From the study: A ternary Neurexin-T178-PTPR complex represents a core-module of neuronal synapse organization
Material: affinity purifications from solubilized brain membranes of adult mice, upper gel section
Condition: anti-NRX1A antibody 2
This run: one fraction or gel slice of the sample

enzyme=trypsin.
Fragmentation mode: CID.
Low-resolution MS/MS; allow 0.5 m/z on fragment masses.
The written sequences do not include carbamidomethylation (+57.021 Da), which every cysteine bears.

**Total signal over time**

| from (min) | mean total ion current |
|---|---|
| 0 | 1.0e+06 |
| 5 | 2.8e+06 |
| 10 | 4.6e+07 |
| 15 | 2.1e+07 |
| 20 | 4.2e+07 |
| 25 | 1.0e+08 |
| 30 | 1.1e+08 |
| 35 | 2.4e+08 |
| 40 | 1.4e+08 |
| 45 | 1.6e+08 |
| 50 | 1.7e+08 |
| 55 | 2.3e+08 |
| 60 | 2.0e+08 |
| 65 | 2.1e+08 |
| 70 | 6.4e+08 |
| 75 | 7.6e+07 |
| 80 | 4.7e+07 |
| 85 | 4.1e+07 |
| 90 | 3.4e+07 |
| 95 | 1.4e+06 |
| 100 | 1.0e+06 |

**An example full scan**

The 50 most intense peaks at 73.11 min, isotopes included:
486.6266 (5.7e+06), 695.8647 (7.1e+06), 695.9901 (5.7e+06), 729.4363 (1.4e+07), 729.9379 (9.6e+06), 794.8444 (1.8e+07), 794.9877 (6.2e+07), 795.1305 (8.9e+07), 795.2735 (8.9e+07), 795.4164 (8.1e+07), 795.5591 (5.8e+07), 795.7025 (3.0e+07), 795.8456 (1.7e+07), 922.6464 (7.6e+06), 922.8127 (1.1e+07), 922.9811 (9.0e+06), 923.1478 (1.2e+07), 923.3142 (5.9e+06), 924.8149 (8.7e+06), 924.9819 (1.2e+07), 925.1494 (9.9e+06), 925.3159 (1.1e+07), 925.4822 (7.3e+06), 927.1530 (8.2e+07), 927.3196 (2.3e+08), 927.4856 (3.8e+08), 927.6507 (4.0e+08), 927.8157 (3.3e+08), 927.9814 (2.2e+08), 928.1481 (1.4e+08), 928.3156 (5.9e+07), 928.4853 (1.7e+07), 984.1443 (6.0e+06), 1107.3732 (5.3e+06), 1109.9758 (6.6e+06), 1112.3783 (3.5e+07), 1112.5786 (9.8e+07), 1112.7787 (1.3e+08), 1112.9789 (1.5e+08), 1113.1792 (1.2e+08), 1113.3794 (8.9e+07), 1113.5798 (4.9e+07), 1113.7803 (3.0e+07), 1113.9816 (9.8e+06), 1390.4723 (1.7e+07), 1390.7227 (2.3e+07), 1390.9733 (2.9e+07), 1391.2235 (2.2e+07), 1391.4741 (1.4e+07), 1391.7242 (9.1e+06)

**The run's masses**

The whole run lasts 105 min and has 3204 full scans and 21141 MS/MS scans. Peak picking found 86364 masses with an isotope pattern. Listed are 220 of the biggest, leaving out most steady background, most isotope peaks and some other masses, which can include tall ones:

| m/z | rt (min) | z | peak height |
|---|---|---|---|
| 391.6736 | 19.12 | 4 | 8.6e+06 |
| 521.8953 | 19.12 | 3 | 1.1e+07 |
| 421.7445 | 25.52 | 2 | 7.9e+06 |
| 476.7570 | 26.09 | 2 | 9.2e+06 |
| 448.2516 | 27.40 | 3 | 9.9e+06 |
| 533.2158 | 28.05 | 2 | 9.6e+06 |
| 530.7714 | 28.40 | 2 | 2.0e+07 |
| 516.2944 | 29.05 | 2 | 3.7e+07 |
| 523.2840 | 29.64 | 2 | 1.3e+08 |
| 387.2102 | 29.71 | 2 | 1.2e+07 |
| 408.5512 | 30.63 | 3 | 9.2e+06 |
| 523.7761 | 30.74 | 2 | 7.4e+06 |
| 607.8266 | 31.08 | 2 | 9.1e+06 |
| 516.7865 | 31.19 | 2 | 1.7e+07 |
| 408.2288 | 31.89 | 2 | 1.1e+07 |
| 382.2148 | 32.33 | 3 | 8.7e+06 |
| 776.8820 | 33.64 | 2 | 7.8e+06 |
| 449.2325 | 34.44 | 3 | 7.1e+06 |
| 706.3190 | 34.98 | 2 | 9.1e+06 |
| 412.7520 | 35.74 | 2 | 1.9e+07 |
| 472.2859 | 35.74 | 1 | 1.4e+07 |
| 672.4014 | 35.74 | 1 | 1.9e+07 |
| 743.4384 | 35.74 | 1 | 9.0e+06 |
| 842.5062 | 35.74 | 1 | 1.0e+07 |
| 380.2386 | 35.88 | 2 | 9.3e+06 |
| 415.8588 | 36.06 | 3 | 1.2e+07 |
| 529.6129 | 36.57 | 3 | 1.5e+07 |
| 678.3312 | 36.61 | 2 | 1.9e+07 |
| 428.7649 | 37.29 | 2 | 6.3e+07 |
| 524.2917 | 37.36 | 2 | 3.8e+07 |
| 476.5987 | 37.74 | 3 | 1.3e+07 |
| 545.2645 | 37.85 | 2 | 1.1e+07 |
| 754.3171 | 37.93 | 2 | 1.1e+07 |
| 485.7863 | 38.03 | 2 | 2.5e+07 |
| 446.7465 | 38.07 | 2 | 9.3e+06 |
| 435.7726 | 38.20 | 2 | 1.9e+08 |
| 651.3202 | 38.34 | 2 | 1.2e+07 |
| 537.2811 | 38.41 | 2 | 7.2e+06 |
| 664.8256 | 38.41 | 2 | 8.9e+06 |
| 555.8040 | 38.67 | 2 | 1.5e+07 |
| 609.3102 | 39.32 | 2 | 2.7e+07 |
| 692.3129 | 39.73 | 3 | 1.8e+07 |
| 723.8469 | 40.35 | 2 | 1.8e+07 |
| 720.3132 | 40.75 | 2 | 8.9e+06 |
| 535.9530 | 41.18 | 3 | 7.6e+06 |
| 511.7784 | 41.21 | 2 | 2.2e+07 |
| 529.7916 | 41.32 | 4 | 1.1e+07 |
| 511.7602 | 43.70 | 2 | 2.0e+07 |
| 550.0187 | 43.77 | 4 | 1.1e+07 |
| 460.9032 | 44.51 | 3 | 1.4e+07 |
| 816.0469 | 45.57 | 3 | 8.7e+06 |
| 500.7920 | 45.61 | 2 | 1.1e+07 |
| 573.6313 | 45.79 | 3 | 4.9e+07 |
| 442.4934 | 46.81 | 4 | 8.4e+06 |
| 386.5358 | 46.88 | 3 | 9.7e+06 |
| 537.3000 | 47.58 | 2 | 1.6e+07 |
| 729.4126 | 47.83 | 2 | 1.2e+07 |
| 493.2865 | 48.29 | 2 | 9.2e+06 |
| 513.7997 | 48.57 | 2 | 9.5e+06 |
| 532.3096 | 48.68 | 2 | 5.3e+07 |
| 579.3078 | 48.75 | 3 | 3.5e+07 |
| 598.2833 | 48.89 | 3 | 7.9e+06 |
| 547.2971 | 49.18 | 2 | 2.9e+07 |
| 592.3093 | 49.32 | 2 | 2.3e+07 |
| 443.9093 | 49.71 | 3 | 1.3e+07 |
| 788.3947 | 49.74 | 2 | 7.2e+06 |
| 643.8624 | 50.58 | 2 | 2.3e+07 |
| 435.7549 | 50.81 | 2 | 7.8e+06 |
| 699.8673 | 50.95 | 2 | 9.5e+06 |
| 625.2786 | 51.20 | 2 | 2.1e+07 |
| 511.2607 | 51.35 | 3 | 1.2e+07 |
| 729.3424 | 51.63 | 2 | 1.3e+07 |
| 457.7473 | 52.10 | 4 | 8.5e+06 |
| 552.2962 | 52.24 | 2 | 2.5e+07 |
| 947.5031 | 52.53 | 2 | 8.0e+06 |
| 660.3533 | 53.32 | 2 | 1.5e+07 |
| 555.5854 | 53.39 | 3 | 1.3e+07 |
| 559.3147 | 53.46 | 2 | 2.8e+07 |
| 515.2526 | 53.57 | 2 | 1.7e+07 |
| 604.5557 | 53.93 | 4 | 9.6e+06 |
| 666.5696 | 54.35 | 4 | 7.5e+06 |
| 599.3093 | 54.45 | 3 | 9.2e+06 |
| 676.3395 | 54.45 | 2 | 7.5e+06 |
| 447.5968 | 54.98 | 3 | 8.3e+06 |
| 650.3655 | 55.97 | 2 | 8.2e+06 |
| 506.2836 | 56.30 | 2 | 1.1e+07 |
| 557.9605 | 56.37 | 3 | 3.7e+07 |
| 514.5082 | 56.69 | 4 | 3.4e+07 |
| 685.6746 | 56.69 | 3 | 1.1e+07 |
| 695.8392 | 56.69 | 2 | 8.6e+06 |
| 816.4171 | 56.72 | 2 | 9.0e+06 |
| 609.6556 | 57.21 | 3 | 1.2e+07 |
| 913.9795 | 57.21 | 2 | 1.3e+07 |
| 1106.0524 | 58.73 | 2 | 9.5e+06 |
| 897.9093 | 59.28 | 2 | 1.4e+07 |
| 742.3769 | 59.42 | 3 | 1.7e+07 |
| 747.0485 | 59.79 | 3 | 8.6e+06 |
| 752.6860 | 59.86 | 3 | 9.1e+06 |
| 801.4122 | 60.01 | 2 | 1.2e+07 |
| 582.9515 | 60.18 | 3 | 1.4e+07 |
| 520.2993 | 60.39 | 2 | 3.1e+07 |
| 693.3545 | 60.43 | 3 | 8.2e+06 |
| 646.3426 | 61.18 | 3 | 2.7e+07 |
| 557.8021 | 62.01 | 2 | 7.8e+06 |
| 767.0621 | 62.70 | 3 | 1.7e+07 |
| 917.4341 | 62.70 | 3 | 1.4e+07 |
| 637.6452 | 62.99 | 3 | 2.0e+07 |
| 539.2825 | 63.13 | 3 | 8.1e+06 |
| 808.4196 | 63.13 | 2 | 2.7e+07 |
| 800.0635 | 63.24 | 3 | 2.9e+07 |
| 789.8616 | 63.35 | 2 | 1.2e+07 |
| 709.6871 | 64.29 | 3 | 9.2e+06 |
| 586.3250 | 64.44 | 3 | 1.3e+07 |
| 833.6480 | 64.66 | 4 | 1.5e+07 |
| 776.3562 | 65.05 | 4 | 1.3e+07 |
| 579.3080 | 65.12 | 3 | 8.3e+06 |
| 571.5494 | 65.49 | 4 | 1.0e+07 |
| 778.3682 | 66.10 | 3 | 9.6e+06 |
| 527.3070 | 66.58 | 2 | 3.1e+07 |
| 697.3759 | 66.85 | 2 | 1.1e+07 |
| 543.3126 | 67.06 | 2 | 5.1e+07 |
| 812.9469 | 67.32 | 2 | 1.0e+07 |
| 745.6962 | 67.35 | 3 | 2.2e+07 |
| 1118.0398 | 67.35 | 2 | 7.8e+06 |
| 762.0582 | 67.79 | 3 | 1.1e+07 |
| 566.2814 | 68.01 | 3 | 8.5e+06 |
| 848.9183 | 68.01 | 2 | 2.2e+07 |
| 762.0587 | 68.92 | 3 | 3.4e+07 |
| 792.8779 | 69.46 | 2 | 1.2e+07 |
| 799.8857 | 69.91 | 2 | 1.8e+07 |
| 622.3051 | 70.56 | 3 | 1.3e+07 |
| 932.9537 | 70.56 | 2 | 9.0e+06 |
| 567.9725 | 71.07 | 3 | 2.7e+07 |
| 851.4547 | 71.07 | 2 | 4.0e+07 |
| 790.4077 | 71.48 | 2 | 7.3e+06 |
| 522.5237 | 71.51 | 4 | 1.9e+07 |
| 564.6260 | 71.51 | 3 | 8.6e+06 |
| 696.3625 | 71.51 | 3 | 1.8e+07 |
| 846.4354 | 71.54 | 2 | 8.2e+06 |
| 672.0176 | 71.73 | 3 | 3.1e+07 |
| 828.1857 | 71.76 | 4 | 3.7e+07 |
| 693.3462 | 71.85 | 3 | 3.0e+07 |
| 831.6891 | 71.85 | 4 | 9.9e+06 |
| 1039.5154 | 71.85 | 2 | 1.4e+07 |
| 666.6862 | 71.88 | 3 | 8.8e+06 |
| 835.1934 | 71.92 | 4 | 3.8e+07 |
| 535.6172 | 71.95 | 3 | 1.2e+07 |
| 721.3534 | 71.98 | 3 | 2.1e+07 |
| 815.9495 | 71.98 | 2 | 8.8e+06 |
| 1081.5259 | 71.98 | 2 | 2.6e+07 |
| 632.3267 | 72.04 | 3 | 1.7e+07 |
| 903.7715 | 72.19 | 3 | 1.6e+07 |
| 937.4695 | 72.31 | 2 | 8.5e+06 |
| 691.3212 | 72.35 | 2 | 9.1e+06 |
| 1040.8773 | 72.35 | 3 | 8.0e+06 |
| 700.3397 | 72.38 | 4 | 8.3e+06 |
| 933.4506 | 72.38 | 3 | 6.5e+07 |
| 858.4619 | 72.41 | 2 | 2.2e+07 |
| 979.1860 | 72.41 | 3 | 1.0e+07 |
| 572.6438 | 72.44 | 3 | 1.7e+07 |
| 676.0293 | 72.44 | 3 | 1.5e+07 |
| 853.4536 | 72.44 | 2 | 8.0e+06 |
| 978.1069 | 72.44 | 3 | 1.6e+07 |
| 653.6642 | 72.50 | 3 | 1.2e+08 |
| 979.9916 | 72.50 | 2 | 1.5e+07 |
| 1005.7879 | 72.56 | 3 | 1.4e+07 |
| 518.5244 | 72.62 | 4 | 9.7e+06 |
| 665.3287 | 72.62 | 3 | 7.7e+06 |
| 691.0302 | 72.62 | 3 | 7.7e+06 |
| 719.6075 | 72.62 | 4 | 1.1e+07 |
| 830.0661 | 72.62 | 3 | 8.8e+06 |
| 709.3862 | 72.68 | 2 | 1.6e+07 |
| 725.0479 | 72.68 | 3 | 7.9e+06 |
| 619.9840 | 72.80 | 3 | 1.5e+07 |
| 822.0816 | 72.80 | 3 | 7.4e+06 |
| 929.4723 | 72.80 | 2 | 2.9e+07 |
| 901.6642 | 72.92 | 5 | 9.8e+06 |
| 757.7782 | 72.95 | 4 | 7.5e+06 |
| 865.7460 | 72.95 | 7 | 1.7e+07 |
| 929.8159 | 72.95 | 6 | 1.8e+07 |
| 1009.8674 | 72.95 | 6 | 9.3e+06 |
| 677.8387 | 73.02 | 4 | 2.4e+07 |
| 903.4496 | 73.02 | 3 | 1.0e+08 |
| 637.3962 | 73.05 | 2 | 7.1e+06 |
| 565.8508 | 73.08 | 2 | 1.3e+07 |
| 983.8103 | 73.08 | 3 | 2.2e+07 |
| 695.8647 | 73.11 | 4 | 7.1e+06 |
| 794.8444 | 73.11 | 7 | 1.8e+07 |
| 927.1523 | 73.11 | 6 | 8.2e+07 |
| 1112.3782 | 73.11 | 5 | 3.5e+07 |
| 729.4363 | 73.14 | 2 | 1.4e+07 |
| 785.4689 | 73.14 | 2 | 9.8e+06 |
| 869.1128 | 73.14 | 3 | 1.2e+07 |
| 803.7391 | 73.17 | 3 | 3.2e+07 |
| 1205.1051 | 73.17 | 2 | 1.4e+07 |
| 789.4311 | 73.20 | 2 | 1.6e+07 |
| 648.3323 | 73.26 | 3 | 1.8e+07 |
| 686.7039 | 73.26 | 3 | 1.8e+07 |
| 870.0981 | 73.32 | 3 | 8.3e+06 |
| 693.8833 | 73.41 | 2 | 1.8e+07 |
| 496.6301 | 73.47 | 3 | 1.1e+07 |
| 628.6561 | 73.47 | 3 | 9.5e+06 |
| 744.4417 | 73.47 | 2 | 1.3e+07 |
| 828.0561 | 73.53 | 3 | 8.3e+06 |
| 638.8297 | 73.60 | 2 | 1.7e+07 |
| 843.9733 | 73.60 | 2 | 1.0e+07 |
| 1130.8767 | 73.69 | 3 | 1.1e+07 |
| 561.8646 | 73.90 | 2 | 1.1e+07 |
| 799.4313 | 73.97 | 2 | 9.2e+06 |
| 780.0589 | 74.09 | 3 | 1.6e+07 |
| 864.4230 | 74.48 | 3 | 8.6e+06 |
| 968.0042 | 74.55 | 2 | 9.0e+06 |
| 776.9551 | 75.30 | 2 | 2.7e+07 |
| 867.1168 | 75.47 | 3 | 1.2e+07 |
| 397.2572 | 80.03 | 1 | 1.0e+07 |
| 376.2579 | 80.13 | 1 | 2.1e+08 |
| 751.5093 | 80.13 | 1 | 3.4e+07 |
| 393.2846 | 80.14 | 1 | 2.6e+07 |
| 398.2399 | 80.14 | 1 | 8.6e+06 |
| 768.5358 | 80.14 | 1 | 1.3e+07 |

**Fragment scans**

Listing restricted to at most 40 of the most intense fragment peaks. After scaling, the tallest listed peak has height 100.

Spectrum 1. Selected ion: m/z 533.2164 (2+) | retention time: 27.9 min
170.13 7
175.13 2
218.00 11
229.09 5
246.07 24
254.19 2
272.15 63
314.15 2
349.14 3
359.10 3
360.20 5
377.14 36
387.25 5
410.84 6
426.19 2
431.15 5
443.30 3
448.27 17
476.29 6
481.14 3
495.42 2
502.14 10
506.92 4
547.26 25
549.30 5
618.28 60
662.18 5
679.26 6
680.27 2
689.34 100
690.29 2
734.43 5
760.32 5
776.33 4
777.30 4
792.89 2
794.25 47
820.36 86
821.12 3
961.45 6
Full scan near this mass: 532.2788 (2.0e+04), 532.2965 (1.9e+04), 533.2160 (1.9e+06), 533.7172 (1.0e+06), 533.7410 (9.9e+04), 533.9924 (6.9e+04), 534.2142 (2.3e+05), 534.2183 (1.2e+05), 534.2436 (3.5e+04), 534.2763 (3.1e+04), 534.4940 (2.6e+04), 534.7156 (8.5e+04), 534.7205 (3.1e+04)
Proposed sequence: NMMAACDPR (0.99)
Annotated peaks:
175.13	y1
218.00	a2
229.09	b2-NH3
246.07	b2
254.19	y2-H2O
272.15	y2
349.14	a3
359.10	b3-H2O
360.20	b3-NH3
377.14	b3
387.25	y3
410.84	y7++
431.15	b4-NH3
448.27	b4
476.29	y8++
502.14	b5-NH3
547.26	y4
618.28	y5
662.18	b6-NH3
679.26	b6
680.27	b6 13C
689.34	y6
690.29	y6 13C
776.33	b7-H2O
794.25	b7
820.36	y7

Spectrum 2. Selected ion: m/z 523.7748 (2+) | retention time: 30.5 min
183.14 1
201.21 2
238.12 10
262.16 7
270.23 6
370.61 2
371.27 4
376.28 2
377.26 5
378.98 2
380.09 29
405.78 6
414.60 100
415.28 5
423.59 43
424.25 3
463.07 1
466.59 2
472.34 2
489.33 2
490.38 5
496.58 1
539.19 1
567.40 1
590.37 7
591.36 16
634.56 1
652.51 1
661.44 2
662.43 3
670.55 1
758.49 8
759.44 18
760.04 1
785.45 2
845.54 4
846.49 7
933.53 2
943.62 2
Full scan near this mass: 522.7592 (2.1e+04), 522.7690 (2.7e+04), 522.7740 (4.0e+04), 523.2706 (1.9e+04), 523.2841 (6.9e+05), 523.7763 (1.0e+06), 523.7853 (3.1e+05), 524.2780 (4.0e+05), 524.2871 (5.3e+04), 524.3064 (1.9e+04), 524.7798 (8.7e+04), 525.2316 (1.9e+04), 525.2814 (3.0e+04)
Proposed sequence: LSSPATLN[Deamidated]SR (0.99)
Annotated peaks:
201.21	b2
262.16	y2
270.23	b3-H2O
371.27	y7-H2O++
377.26	y3
380.09	y7++
423.59	y8++
490.38	y4
591.36	y5
662.43	y6
759.44	y7
785.45	b8
846.49	y8
933.53	y9

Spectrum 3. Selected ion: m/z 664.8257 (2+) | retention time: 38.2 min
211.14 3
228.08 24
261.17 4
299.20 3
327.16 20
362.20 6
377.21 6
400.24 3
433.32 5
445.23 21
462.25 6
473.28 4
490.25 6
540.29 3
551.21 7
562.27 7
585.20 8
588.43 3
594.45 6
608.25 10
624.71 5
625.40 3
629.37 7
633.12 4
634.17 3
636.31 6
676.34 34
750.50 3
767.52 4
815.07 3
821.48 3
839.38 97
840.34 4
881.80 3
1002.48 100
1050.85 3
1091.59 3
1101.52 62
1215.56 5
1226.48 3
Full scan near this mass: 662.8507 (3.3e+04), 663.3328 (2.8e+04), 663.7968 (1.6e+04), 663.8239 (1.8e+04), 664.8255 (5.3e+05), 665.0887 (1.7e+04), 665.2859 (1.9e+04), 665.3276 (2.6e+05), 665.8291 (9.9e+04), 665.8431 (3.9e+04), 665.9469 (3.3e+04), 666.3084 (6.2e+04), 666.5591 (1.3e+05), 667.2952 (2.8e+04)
Proposed sequence: INVYYNEATGGK (0.99)
Annotated peaks:
211.14	b2-NH3
228.08	b2
261.17	y3
299.20	a3
327.16	b3
362.20	y4
433.32	y5
462.25	a4
473.28	b4-NH3
490.25	b4
551.21	y10++
562.27	y6
608.25	y11++
625.40	a5
636.31	b5-NH3
676.34	y7
821.48	y8-H2O
839.38	y8
840.34	y8 13C
1002.48	y9
1101.52	y10
1215.56	y11

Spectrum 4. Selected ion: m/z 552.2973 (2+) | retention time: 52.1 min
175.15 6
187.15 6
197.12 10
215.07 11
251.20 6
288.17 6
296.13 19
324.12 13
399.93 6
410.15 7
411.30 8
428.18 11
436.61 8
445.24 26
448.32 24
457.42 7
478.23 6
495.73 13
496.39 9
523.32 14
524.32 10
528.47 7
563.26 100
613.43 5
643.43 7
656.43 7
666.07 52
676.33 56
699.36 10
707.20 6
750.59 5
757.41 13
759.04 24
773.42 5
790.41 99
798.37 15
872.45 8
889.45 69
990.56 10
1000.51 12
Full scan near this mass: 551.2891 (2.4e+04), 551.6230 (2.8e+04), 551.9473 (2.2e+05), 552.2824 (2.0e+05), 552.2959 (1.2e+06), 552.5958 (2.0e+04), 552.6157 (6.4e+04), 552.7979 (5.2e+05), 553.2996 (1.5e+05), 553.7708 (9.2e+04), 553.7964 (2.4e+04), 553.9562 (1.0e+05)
Proposed sequence: LTVNLDCIR (0.50) or LTVNLDCLR (0.50)
The I/L forms fit the peaks equally well.
Annotated peaks (best match):
175.15	y1
187.15	a2
197.12	b2-H2O
215.07	b2
288.17	y2
296.13	b3-H2O
410.15	b4-H2O
411.30	b4-NH3
428.18	b4
445.24	y7++
448.32	y3
495.73	y8++
523.32	b5-H2O
563.26	y4
656.43	b6
676.33	y5
773.42	y6-NH3
790.41	y6
798.37	b7-H2O
872.45	y7-NH3
889.45	y7
990.56	y8

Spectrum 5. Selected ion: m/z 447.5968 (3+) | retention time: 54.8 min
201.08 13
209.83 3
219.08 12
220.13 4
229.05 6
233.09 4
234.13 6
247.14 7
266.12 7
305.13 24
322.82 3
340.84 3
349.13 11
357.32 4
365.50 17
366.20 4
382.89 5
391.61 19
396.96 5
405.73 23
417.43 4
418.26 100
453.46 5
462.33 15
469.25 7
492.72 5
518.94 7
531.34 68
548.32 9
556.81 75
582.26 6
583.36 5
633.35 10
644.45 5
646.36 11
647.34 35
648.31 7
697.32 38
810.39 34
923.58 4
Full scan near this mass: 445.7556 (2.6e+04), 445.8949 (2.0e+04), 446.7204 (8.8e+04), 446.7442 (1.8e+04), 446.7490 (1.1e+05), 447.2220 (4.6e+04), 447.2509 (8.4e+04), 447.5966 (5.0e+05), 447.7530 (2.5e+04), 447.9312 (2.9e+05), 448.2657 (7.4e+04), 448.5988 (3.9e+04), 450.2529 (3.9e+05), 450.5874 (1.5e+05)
Proposed sequence: DLKPENLLLASK (0.99)
Annotated peaks:
201.08	a2
229.05	b2
234.13	y2
266.12	y5++
305.13	y3
322.82	y6++
349.13	b6++
357.32	b3
405.73	b7++
418.26	y4
462.33	b8++
492.72	y9++
518.94	b9++
531.34	y5
548.32	y10-NH3++ or y10-H2O++
556.81	y10++
644.45	y6
697.32	b6
810.39	b7
923.58	b8

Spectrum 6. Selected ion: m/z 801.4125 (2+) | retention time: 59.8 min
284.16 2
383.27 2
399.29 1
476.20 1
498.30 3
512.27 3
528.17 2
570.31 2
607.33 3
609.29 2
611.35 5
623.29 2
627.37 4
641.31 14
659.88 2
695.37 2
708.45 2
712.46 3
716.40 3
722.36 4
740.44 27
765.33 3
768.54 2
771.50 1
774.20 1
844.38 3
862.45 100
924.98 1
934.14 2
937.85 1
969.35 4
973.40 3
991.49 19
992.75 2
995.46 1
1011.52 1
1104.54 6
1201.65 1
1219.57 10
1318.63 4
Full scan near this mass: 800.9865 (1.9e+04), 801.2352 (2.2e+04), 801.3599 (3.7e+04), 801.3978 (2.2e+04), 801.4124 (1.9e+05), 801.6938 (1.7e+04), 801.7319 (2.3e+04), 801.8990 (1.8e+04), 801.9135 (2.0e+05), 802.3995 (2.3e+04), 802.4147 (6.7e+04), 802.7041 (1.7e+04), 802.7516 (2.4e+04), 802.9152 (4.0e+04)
Proposed sequence: AVLVDLEPGTMDSVR (0.99)
Annotated peaks:
284.16	b3
383.27	b4
498.30	b5
607.33	y5
611.35	b6
712.46	a7
716.40	y13++
722.36	b7-H2O
740.44	b7
765.33	y7
844.38	y8-H2O
862.45	y8
973.40	y9-H2O
991.49	y9
1104.54	y10
1219.57	y11
1318.63	y12

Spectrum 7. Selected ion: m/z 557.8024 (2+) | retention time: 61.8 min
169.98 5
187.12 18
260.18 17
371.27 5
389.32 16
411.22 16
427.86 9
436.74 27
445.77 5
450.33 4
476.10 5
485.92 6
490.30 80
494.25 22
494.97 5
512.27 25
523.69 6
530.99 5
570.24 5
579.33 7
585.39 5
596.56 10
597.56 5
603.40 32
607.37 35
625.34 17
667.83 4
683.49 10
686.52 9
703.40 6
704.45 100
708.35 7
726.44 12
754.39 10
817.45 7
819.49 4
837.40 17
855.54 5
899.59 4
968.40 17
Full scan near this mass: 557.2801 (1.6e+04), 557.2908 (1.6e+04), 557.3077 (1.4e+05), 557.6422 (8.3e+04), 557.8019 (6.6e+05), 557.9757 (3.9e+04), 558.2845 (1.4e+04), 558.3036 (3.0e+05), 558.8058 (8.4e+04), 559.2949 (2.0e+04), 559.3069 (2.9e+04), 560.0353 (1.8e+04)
Proposed sequence: [Gln->pyro-Glu]-QLGETLTELK (0.99)
Annotated peaks:
260.18	y2
371.27	y3-H2O
389.32	y3
411.22	b4
436.74	y8-H2O++
445.77	y8++
490.30	y4
494.25	b5-H2O
512.27	b5
585.39	y5-H2O
603.40	y5
607.37	b6-H2O
625.34	b6
686.52	y6-H2O
704.45	y6
708.35	b7-H2O
726.44	b7
837.40	b8-H2O
855.54	b8
968.40	b9

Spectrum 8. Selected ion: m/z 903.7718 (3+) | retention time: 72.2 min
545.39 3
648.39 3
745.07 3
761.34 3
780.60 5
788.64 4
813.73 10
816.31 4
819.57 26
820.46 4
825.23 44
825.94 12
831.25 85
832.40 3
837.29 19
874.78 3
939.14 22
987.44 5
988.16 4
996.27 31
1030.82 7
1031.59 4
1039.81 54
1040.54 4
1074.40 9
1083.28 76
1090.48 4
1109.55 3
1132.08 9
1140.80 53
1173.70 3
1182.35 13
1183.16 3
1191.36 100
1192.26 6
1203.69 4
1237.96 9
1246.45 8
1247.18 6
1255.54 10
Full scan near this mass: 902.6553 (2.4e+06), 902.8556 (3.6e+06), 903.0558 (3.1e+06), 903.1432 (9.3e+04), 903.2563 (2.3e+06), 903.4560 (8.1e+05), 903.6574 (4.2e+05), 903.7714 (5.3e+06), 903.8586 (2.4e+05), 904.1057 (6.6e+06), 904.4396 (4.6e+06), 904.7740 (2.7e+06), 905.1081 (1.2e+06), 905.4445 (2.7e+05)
Proposed sequence: SLQTDSSNTDTALATLEEALSEKER (0.99)
Annotated peaks:
545.39	b5
648.39	y5
761.34	y6
780.60	y14++
816.31	b8-NH3
831.25	y15++
837.29	y23+++
939.14	y17++
996.27	y18++
1039.81	y19++
1083.28	y20++
1090.48	y9
1140.80	y21++
1182.35	y22-H2O++
1191.36	y22++
1246.45	y23-H2O++ or y23-NH3++
1255.54	y23++

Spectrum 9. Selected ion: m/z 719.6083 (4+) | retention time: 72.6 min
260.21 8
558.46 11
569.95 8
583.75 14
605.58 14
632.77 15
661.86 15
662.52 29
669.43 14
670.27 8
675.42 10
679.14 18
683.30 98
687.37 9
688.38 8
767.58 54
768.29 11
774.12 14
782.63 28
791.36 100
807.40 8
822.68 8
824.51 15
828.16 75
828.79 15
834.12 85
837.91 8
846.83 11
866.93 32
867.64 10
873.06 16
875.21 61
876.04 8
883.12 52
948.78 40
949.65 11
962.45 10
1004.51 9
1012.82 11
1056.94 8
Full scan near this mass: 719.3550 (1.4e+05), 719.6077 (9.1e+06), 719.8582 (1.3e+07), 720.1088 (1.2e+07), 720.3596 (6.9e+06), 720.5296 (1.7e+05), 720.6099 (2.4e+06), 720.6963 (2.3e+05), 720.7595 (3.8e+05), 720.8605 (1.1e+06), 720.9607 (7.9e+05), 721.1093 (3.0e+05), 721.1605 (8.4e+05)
Proposed sequence: AGTFQAFEQFGQQLLAHGHYASPEIK (0.99)
Annotated peaks:
260.21	y2
569.95	y10++
605.58	y11++
632.77	y17+++
661.86	y12++
675.42	y18+++
767.58	y20+++
782.63	y14++
791.36	y21+++
807.40	y7
834.12	b15++
846.83	y15++
873.06	b24+++
875.21	y16++
883.12	y23+++
948.78	y17++
962.45	b9-H2O
1012.82	y18++

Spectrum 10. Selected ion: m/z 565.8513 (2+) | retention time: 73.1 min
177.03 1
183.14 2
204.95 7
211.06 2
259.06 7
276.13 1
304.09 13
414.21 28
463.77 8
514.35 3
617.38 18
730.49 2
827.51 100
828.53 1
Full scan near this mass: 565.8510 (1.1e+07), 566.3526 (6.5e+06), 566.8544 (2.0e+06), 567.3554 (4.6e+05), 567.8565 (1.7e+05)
Proposed sequence: FGVPIPIFIK (0.90)
Annotated peaks:
204.95	b2
276.13	a3
304.09	b3
414.21	y7++
463.77	y8++
514.35	b5
617.38	y5
730.49	y6
827.51	y7
828.53	y7 13C

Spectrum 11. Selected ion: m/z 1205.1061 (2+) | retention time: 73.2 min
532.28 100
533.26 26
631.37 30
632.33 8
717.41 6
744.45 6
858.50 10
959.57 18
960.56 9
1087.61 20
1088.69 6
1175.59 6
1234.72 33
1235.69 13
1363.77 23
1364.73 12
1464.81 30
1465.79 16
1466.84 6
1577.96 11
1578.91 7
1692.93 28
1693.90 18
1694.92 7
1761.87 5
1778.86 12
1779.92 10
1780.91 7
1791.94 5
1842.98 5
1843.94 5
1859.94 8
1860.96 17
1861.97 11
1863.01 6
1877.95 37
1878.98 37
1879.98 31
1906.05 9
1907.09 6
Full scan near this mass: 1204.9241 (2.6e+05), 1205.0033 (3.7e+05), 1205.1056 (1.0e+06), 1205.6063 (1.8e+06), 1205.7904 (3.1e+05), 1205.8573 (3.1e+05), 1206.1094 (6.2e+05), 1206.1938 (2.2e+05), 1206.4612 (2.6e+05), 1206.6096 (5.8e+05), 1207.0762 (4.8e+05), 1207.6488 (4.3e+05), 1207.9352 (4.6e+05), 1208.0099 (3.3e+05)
Proposed sequence: FDGALNVDLTEFQTNLVPYPR (0.99)
Annotated peaks:
532.28	y4
533.26	y4 13C
631.37	y5
632.33	y5 13C
717.41	b7
744.45	y6
858.50	y7
959.57	y8
960.56	y8 13C
1087.61	y9
1088.69	y9 13C
1175.59	b11
1234.72	y10
1235.69	y10 13C
1363.77	y11
1364.73	y11 13C
1464.81	y12
1465.79	y12 13C
1577.96	y13
1578.91	y13 13C
1692.93	y14
1693.90	y14 13C
1761.87	b16-NH3
1778.86	b16
1779.92	b16 13C
1791.94	y15
1859.94	b17-H2O
1860.96	b17-NH3
1861.97	b17-NH3 13C
1877.95	b17
1878.98	b17 13C
1906.05	y16
1907.09	y16 13C

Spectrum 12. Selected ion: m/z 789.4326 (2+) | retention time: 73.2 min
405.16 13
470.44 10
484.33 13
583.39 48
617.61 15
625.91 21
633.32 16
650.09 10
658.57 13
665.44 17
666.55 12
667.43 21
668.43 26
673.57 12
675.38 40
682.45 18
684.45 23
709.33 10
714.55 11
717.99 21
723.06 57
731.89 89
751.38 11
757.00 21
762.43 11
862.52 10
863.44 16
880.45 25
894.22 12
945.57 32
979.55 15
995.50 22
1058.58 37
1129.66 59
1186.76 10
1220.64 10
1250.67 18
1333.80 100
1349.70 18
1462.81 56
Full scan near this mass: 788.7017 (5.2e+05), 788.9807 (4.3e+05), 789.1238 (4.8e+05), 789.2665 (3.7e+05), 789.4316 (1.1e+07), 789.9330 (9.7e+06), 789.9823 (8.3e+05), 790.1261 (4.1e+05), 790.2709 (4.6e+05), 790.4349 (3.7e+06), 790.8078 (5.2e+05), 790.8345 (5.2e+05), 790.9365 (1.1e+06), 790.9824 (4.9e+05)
Proposed sequence: LKEIVTNFLAGFEP (0.99)
Annotated peaks:
484.33	b4
583.39	b5
633.32	y6
667.43	b6-NH3
684.45	b6
731.89	b13++
762.43	y7-H2O
945.57	b8
995.50	y9
1058.58	b9
1129.66	b10
1186.76	b11
1333.80	b12
1462.81	b13

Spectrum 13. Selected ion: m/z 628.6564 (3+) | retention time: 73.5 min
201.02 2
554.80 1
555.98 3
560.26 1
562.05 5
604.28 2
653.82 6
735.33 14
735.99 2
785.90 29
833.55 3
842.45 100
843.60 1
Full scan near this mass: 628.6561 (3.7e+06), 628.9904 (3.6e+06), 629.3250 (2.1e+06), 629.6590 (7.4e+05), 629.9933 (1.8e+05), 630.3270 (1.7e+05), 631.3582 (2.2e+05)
Proposed sequence: SIITYVVTYYHYFSK (0.90)
Annotated peaks:
201.02	b2
555.98	y13-H2O+++
562.05	y13+++
653.82	y10++
735.33	y11++
785.90	y12++
833.55	y13-H2O++
842.45	y13++

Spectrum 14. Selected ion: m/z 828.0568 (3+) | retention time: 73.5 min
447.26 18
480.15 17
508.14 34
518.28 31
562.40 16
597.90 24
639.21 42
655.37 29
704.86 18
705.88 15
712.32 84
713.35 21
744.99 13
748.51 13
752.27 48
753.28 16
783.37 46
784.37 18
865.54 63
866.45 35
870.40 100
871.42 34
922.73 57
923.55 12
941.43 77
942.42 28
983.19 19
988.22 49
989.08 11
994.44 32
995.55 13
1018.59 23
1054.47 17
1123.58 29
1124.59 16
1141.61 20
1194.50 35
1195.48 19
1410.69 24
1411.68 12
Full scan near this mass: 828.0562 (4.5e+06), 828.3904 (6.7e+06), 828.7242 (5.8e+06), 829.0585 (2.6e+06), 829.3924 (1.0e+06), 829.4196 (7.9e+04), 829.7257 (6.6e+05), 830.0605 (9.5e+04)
Proposed sequence: [Gln->pyro-Glu]-QQMHMLLEEAFSLASAGHAGQSR (0.99)
Annotated peaks:
447.26	y4
480.15	a4
508.14	b4
518.28	y5
562.40	b9++ or y12-H2O++
597.90	b10++
639.21	b5
655.37	y6
704.86	y20+++
712.32	y7
713.35	y7 13C
744.99	y15++
748.51	y21+++
752.27	b6
753.28	b6 13C
783.37	y8
784.37	y8 13C
865.54	b7
866.45	b7 13C
870.40	y9
871.42	y9 13C
922.73	y18++
941.43	y10
942.42	y10 13C
983.19	b18++
988.22	y19++
994.44	b8
995.55	b8 13C
1018.59	b19++
1054.47	y11
1123.58	b9 or y12-H2O
1141.61	y12
1194.50	b10
1195.48	b10 13C
1410.69	b12-H2O
1411.68	b12-H2O 13C

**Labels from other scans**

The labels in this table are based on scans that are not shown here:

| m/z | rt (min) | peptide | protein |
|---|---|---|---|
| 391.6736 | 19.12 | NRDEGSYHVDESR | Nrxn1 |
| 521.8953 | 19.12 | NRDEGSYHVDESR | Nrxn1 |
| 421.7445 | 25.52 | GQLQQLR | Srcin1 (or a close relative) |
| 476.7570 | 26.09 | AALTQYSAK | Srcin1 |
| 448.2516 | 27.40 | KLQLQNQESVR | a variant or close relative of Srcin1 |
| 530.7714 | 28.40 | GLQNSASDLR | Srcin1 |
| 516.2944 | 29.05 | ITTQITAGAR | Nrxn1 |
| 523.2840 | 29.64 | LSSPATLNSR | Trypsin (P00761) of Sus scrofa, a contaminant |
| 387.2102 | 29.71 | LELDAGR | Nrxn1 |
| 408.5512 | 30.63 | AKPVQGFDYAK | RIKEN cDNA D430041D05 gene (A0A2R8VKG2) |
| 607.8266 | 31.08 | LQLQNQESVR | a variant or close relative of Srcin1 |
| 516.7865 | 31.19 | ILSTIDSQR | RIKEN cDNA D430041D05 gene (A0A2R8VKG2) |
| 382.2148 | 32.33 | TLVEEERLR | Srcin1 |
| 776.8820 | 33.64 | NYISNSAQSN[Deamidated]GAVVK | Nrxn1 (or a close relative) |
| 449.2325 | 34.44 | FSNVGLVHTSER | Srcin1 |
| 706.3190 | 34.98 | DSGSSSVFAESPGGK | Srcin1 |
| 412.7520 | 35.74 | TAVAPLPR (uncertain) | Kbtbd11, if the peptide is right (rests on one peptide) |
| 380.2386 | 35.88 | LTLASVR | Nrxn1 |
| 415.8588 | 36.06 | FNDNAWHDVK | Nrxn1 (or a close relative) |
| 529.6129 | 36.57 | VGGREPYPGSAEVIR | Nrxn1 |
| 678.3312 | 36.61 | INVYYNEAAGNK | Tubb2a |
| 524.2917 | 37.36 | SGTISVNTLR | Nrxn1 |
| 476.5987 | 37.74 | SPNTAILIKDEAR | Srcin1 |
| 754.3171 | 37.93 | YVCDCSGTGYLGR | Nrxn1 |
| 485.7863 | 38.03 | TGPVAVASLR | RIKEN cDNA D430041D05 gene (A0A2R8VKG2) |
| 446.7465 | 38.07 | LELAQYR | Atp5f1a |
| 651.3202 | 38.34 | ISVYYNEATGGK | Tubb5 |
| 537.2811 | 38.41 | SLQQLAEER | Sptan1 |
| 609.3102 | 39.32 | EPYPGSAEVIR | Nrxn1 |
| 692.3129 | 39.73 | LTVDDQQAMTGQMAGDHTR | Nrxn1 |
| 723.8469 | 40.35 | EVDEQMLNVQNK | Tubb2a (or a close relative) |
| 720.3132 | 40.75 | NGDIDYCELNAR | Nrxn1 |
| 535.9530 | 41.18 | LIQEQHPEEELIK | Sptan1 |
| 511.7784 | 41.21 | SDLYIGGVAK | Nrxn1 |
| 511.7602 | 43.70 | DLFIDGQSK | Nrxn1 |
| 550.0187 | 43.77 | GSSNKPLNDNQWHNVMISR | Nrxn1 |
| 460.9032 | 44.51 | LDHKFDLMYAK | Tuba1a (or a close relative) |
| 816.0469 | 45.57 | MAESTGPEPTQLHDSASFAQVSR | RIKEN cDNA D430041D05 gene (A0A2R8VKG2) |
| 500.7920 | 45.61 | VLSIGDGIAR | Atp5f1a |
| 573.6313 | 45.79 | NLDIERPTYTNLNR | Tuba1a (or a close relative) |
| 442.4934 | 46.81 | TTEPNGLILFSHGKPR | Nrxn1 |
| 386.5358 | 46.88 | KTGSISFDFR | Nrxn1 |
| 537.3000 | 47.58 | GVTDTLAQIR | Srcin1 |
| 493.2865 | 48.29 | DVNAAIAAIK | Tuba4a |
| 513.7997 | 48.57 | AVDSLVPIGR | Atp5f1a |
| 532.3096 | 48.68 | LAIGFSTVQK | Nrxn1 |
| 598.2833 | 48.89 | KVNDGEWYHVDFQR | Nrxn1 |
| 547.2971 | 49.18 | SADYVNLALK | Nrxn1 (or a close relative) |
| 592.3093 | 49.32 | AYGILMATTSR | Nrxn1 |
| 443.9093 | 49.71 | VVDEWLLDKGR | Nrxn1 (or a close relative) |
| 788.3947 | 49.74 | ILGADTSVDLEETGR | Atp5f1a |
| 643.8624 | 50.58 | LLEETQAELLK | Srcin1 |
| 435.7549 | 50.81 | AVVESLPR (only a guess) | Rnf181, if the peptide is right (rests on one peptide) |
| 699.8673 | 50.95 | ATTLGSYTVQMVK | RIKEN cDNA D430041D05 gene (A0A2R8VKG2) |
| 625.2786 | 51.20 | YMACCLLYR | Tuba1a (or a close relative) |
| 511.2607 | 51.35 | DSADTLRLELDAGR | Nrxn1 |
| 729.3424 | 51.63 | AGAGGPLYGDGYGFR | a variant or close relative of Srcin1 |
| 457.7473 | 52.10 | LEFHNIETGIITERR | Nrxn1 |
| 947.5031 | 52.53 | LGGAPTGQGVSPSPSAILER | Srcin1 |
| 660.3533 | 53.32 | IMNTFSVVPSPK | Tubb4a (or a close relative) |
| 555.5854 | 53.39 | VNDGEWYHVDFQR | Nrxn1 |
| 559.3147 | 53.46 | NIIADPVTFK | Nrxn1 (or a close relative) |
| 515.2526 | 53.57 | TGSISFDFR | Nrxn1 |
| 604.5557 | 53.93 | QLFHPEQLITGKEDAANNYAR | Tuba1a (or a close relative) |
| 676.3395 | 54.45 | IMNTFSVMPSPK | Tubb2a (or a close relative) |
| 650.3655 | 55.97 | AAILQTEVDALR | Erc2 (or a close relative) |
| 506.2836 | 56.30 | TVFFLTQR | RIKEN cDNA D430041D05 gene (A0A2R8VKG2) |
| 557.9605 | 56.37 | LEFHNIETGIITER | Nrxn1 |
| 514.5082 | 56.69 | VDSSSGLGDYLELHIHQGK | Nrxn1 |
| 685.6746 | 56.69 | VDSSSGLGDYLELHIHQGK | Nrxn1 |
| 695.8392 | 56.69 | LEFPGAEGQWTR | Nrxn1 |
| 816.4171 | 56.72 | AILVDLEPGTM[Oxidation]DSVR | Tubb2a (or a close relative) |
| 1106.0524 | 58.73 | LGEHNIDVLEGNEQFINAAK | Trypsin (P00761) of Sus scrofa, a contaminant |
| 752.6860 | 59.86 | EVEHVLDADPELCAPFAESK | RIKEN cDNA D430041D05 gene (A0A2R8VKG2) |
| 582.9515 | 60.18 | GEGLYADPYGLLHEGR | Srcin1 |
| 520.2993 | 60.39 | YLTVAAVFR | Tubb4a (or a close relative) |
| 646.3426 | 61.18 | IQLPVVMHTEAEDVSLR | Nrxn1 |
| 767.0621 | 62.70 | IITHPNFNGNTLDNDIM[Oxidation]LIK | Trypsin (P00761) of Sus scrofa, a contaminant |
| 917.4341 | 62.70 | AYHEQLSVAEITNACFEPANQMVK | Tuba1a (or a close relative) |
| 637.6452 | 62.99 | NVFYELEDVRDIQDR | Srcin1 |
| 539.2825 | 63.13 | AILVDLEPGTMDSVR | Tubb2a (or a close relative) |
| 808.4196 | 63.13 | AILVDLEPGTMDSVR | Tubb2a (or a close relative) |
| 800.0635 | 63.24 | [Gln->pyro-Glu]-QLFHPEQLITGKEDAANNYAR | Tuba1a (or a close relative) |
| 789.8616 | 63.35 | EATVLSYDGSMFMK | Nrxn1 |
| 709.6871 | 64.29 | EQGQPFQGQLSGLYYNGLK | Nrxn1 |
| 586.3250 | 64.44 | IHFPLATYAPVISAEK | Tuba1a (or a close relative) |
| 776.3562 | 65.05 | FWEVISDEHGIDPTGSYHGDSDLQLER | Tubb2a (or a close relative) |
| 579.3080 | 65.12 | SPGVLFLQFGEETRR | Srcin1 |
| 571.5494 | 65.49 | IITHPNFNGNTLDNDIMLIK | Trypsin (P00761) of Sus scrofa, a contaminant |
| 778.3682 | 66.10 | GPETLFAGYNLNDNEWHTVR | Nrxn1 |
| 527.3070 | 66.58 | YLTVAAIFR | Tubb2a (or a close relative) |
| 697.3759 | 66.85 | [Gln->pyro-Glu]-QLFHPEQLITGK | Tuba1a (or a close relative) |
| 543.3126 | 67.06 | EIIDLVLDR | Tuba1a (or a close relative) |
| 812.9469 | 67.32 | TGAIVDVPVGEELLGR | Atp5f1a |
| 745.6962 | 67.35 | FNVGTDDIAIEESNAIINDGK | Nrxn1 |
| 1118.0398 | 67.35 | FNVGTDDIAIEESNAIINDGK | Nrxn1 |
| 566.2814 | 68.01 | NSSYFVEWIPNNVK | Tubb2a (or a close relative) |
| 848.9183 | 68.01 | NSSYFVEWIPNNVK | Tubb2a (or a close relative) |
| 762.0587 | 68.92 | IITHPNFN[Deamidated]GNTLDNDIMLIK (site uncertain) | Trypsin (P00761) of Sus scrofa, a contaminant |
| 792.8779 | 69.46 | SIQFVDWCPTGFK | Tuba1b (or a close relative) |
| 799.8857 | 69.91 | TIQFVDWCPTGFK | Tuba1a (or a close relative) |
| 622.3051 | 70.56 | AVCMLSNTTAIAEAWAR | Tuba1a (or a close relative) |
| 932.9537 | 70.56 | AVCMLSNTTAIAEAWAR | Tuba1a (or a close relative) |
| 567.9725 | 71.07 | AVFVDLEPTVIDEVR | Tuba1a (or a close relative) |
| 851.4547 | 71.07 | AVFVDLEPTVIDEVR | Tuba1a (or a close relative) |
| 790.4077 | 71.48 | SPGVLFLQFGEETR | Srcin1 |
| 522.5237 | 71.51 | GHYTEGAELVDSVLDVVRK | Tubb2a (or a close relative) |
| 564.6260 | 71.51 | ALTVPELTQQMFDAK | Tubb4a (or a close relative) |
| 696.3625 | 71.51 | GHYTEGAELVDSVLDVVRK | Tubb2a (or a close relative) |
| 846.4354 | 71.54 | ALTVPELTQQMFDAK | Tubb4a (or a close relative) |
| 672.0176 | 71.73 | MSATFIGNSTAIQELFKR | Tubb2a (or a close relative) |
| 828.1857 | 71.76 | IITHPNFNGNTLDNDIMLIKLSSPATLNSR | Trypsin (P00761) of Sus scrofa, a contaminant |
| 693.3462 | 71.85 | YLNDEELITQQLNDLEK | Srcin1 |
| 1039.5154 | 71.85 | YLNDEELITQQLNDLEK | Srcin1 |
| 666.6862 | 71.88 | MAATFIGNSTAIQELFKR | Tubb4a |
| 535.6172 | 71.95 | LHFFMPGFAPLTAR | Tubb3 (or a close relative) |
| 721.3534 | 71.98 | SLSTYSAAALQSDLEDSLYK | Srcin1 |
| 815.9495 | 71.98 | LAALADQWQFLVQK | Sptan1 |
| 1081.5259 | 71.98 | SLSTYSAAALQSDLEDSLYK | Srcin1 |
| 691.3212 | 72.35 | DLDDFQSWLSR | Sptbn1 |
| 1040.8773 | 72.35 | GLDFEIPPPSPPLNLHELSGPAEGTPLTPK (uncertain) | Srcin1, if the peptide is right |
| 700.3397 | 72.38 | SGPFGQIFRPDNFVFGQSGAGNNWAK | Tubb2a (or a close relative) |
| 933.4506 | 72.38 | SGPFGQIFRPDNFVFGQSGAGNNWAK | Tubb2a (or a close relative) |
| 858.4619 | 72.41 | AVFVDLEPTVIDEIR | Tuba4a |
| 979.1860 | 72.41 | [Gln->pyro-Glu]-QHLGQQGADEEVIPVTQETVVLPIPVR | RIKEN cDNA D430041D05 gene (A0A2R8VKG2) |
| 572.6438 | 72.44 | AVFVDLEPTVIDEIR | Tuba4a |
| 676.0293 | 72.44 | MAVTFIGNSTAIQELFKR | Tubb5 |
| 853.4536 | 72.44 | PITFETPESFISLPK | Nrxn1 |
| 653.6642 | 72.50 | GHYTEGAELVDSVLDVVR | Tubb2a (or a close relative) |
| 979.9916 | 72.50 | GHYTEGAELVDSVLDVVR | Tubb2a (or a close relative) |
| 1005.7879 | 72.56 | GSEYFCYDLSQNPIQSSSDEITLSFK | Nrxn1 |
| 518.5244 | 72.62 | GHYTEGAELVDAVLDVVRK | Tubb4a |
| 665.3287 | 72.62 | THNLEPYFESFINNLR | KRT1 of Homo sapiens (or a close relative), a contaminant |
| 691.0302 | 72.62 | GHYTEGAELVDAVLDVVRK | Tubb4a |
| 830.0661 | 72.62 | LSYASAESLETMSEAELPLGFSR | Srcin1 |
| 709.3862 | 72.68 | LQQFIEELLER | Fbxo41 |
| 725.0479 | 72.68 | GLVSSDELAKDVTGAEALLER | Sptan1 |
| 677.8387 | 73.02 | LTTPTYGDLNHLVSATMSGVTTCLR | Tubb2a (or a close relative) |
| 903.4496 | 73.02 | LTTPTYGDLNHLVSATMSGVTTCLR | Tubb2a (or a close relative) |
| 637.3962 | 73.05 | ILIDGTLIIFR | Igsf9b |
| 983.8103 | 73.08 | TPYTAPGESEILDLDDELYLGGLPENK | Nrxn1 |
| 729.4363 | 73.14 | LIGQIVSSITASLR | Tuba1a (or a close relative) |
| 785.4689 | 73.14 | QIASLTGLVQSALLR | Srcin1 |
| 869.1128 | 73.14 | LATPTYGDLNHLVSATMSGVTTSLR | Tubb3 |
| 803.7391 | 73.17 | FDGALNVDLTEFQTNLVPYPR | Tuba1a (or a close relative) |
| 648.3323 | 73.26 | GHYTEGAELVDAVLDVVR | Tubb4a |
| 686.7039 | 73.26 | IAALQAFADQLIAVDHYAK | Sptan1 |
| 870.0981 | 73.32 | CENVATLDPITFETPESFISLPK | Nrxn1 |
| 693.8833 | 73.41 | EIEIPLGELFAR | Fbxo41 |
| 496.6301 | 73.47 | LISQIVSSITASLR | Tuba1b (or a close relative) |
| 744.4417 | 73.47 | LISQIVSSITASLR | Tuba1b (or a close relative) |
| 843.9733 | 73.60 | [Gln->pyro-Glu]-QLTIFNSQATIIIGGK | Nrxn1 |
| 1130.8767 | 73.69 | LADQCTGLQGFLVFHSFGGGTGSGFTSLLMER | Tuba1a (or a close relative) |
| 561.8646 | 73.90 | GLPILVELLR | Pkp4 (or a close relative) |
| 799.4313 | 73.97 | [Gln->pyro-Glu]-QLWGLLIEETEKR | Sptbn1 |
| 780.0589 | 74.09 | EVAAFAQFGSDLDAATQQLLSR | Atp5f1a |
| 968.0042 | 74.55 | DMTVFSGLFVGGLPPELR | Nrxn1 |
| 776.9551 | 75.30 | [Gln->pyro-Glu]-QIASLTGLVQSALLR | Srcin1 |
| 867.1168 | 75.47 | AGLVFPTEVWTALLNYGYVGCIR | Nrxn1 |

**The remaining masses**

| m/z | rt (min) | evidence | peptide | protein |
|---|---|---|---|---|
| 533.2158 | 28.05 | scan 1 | NMMAACDPR | Tubb2a (or a close relative) |
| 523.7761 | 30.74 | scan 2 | LSSPATLN[Deamidated]SR | Trypsin (P00761) of Sus scrofa, a contaminant |
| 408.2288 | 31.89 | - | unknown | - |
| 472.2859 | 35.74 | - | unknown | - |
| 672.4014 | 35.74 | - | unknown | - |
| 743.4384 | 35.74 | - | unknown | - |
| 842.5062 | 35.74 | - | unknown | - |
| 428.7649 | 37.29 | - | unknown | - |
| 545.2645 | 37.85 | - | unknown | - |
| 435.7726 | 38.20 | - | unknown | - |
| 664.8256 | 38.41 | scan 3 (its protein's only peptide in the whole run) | INVYYNEATGGK | Tubb4b (rests on one peptide) |
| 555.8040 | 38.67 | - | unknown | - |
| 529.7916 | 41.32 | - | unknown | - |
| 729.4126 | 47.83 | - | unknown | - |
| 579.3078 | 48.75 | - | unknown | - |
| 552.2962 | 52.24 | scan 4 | LTVNLDCIR (I or L uncertain) | Nrxn1 (or a close relative) |
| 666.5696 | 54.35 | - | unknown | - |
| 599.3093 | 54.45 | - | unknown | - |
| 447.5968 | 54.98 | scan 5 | DLKPENLLLASK | Camk2b (or a close relative) |
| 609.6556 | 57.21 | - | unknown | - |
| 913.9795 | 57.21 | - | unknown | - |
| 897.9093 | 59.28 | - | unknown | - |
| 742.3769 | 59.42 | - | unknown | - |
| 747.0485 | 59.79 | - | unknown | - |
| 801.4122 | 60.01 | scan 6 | AVLVDLEPGTMDSVR | Tubb4a (or a close relative) |
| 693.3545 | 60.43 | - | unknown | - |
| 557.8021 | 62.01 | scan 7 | [Gln->pyro-Glu]-QLGETLTELK | Srcin1 |
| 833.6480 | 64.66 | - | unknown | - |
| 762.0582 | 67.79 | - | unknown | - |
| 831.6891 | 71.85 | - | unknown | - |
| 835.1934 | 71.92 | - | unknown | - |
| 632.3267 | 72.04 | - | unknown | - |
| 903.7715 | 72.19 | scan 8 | SLQTDSSNTDTALATLEEALSEKER | Erc2 |
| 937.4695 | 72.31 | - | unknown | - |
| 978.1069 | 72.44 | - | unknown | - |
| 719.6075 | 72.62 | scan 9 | AGTFQAFEQFGQQLLAHGHYASPEIK | Sptan1 |
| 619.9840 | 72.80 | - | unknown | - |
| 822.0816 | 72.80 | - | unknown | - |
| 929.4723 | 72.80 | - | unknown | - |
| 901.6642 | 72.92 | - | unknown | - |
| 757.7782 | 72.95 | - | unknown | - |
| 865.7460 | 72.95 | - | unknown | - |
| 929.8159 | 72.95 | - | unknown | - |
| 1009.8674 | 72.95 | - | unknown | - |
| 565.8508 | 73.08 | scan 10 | FGVPIPIFIK | Igsf9b |
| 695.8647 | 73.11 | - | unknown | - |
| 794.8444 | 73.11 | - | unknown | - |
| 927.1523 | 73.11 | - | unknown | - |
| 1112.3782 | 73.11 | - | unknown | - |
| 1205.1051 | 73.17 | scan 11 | FDGALNVDLTEFQTNLVPYPR | Tuba1a (or a close relative) |
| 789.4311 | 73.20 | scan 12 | LKEIVTNFLAGFEP | Atp5f1a |
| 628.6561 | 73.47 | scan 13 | SIITYVVTYYHYFSK | Sptbn1 |
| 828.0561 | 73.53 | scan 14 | [Gln->pyro-Glu]-QQMHMLLEEAFSLASAGHAGQSR | RIKEN cDNA D430041D05 gene (A0A2R8VKG2) |
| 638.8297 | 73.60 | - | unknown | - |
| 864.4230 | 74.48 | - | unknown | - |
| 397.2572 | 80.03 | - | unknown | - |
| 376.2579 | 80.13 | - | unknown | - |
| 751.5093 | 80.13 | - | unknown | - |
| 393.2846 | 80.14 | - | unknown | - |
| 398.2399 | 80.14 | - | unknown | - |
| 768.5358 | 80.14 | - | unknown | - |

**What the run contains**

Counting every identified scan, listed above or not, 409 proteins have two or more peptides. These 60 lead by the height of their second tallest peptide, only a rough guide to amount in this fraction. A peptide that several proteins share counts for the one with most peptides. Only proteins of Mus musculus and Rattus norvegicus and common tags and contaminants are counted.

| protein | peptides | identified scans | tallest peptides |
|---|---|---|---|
| Trypsin (P00761, Sus scrofa), a common contaminant | 17 | 191 | 2.4e+08 1.4e+08 1.3e+08 |
| Tubulin beta-2A chain (Tubb2a, Q7TMM9) | 43 | 271 | 1.2e+08 1.0e+08 6.6e+07 |
| Tubulin alpha-1A chain (Tuba1a, P68369) (or a close relative) | 43 | 220 | 5.1e+07 4.9e+07 4.6e+07 |
| Neurexin-1 (Nrxn1, Q9CS84) | 92 | 441 | 5.3e+07 3.8e+07 3.7e+07 |
| SRC kinase signaling inhibitor 1 (Srcin1, Q9QWI6) | 117 | 290 | 3.0e+07 2.7e+07 2.3e+07 |
| Tubulin beta-4A chain (Tubb4a, Q9D6F9) | 19 | 62 | 3.1e+07 1.8e+07 1.5e+07 |
| RIKEN cDNA D430041D05 gene (D430041D05Rik, A0A2R8VKG2) | 58 | 187 | 2.5e+07 1.7e+07 1.1e+07 |
| F-box only protein 41 (Fbxo41, Q6NS60) | 43 | 77 | 1.8e+07 1.6e+07 6.9e+06 |
| ATP synthase F(1) complex subunit alpha, mitochondrial (Atp5f1a, Q03265) | 34 | 65 | 1.6e+07 1.6e+07 1.1e+07 |
| Tubulin beta-3 chain (Tubb3, Q9ERD7) | 15 | 29 | 1.2e+07 1.2e+07 1.1e+07 |
| Tubulin beta-5 chain (Tubb5, P99024) | 6 | 15 | 1.5e+07 1.2e+07 5.2e+06 |
| Tubulin alpha-1B chain (Tuba1b, P05213) (or a close relative) | 3 | 9 | 1.3e+07 1.2e+07 1.3e+06 |
| Spectrin alpha chain, non-erythrocytic 1 (Sptan1, P16546) | 217 | 371 | 1.8e+07 1.1e+07 8.8e+06 |
| Tubulin alpha-4A chain (Tuba4a, P68368) | 8 | 11 | 2.2e+07 1.0e+07 9.2e+06 |
| Spectrin beta chain, non-erythrocytic 1 (Sptbn1, Q62261) | 168 | 293 | 9.5e+06 9.2e+06 9.1e+06 |
| ERC protein 2 (Erc2, Q6PH08) | 88 | 127 | 1.6e+07 8.2e+06 4.9e+06 |
| Keratin, type II cytoskeletal 1 (KRT1, P04264, Homo sapiens), a common contaminant | 47 | 89 | 2.4e+07 8.1e+06 7.8e+06 |
| Protein turtle homolog B (Igsf9b, E9PZ19) | 37 | 56 | 1.3e+07 7.1e+06 6.5e+06 |
| Calcium/calmodulin-dependent protein kinase type II subunit beta (Camk2b, P28652) | 26 | 56 | 8.3e+06 6.6e+06 6.3e+06 |
| SRC kinase signaling inhibitor 1 (Srcin1, A0A571BDG0) | 6 | 11 | 2.6e+07 6.3e+06 5.9e+05 |
| Unconventional myosin-Va (Myo5a, Q99104) | 104 | 160 | 5.3e+06 5.3e+06 3.8e+06 |
| Vesicle-fusing ATPase (Nsf, P46460) | 55 | 92 | 5.4e+06 5.0e+06 5.0e+06 |
| Potassium voltage-gated channel subfamily KQT member 2 (Kcnq2, Q9Z351) | 46 | 78 | 6.5e+06 4.7e+06 4.4e+06 |
| Catenin beta-1 (Ctnnb1, Q02248) | 38 | 78 | 4.8e+06 4.7e+06 4.4e+06 |
| Plakophilin-4 (Pkp4, Q68FH0) | 68 | 107 | 1.1e+07 4.6e+06 4.5e+06 |
| Calcium/calmodulin-dependent protein kinase type II subunit alpha (Camk2a, P11798) | 17 | 26 | 6.0e+06 4.5e+06 4.0e+06 |
| Catenin alpha-2 (Ctnna2, Q61301) | 58 | 92 | 5.9e+06 4.2e+06 4.0e+06 |
| Heat shock cognate 71 kDa protein (Hspa8, P63017) | 32 | 52 | 5.3e+06 4.1e+06 3.8e+06 |
| Potassium voltage-gated channel, subfamily Q, member 2 (Kcnq2, B7ZBW2) | 8 | 15 | 4.1e+06 3.9e+06 2.2e+06 |
| Sickle tail protein (Skt, A2AQ25) | 68 | 98 | 4.1e+06 3.8e+06 2.8e+06 |
| Ras/Rap GTPase-activating protein SynGAP (Syngap1, F6SEU4) | 60 | 83 | 4.0e+06 3.8e+06 3.1e+06 |
| Keratin, type I cytoskeletal 10 (KRT10, P13645, Homo sapiens), a common contaminant | 30 | 42 | 3.9e+06 3.8e+06 3.1e+06 |
| Neurofilament light polypeptide (Nefl, P08551) | 32 | 46 | 4.1e+06 3.7e+06 3.3e+06 |
| Alpha-internexin (Ina, P46660) | 28 | 35 | 6.1e+06 3.6e+06 3.5e+06 |
| Keratin, type I cytoskeletal 9 (KRT9, P35527, Homo sapiens), a common contaminant | 27 | 51 | 5.9e+06 3.5e+06 3.4e+06 |
| Cadherin-2 (Cdh2, P15116) | 19 | 31 | 5.6e+06 3.5e+06 3.3e+06 |
| Ubiquitin-ribosomal protein eS31 fusion protein (Rps27a, P62983) (or a close relative) | 5 | 9 | 3.5e+06 3.5e+06 7.7e+05 |
| Disks large homolog 4 (Dlg4, Q62108) | 36 | 52 | 4.6e+06 3.4e+06 2.5e+06 |
| Apical junction component 1 homolog (Ajm1, A2AJA9) | 33 | 46 | 4.2e+06 3.4e+06 2.0e+06 |
| AP-2 complex subunit beta (Ap2b1, Q9DBG3) | 46 | 61 | 4.3e+06 3.3e+06 2.3e+06 |
| Neurofilament medium polypeptide (Nefm, P08553) | 40 | 57 | 6.6e+06 3.3e+06 3.2e+06 |
| Myosin-10 (Myh10, Q61879) | 102 | 126 | 3.1e+06 3.0e+06 1.7e+06 |
| Excitatory amino acid transporter 1 (Slc1a3, P56564) | 9 | 19 | 4.9e+06 2.9e+06 1.3e+06 |
| Rho GTPase-activating protein 32 (Arhgap32, Q811P8) | 79 | 110 | 3.2e+06 2.8e+06 2.3e+06 |
| Protein bassoon (Bsn, O88737) | 138 | 177 | 2.7e+06 2.7e+06 2.5e+06 |
| Sodium/potassium-transporting ATPase subunit alpha-3 (Atp1a3, Q6PIC6) | 44 | 54 | 3.5e+06 2.7e+06 2.3e+06 |
| Immunoglobulin heavy constant gamma 2B (Ighg2b, P01867) | 13 | 22 | 3.6e+06 2.6e+06 2.1e+06 |
| AP-2 complex subunit alpha-1 (Ap2a1, P17426) | 46 | 62 | 2.5e+06 2.3e+06 2.2e+06 |
| Ig-like domain-containing protein (Q9D8L4) | 11 | 22 | 3.3e+06 2.3e+06 1.8e+06 |
| Isoform 3 of Catenin alpha-2 (Ctnna2, Q61301-3) | 3 | 5 | 2.4e+06 2.2e+06 3.2e+05 |
| Excitatory amino acid transporter 2 (Slc1a2, P43006) | 15 | 23 | 2.9e+06 2.1e+06 2.0e+06 |
| Sorbin and SH3 domain-containing protein 1 (Sorbs1, Q62417) | 44 | 51 | 1.1e+07 2.0e+06 1.4e+06 |
| IQ motif and SEC7 domain-containing protein 2 (Iqsec2, Q5DU25) | 40 | 47 | 2.2e+06 2.0e+06 1.7e+06 |
| Ankyrin-2 (Ank2, Q8C8R3) | 61 | 73 | 3.6e+06 1.9e+06 1.7e+06 |
| Keratin, type II cytoskeletal 2 epidermal (KRT2, P35908, Homo sapiens), a common contaminant | 32 | 42 | 4.1e+06 1.9e+06 1.4e+06 |
| ATP-dependent 6-phosphofructokinase, muscle type (Pfkm, P47857) | 30 | 39 | 2.5e+06 1.9e+06 1.8e+06 |
| Potassium voltage-gated channel subfamily KQT member 3 (Kcnq3, Q8K3F6) | 26 | 30 | 2.7e+06 1.9e+06 1.7e+06 |
| Catenin delta-2 (Ctnnd2, O35927) | 45 | 63 | 4.7e+06 1.8e+06 1.5e+06 |
| Plasma membrane calcium-transporting ATPase 2 (Atp2b2, Q9R0K7) | 39 | 48 | 2.0e+06 1.8e+06 1.2e+06 |
| Rap guanine nucleotide exchange factor 4 (Rapgef4, Q9EQZ6) | 32 | 42 | 3.4e+06 1.8e+06 1.7e+06 |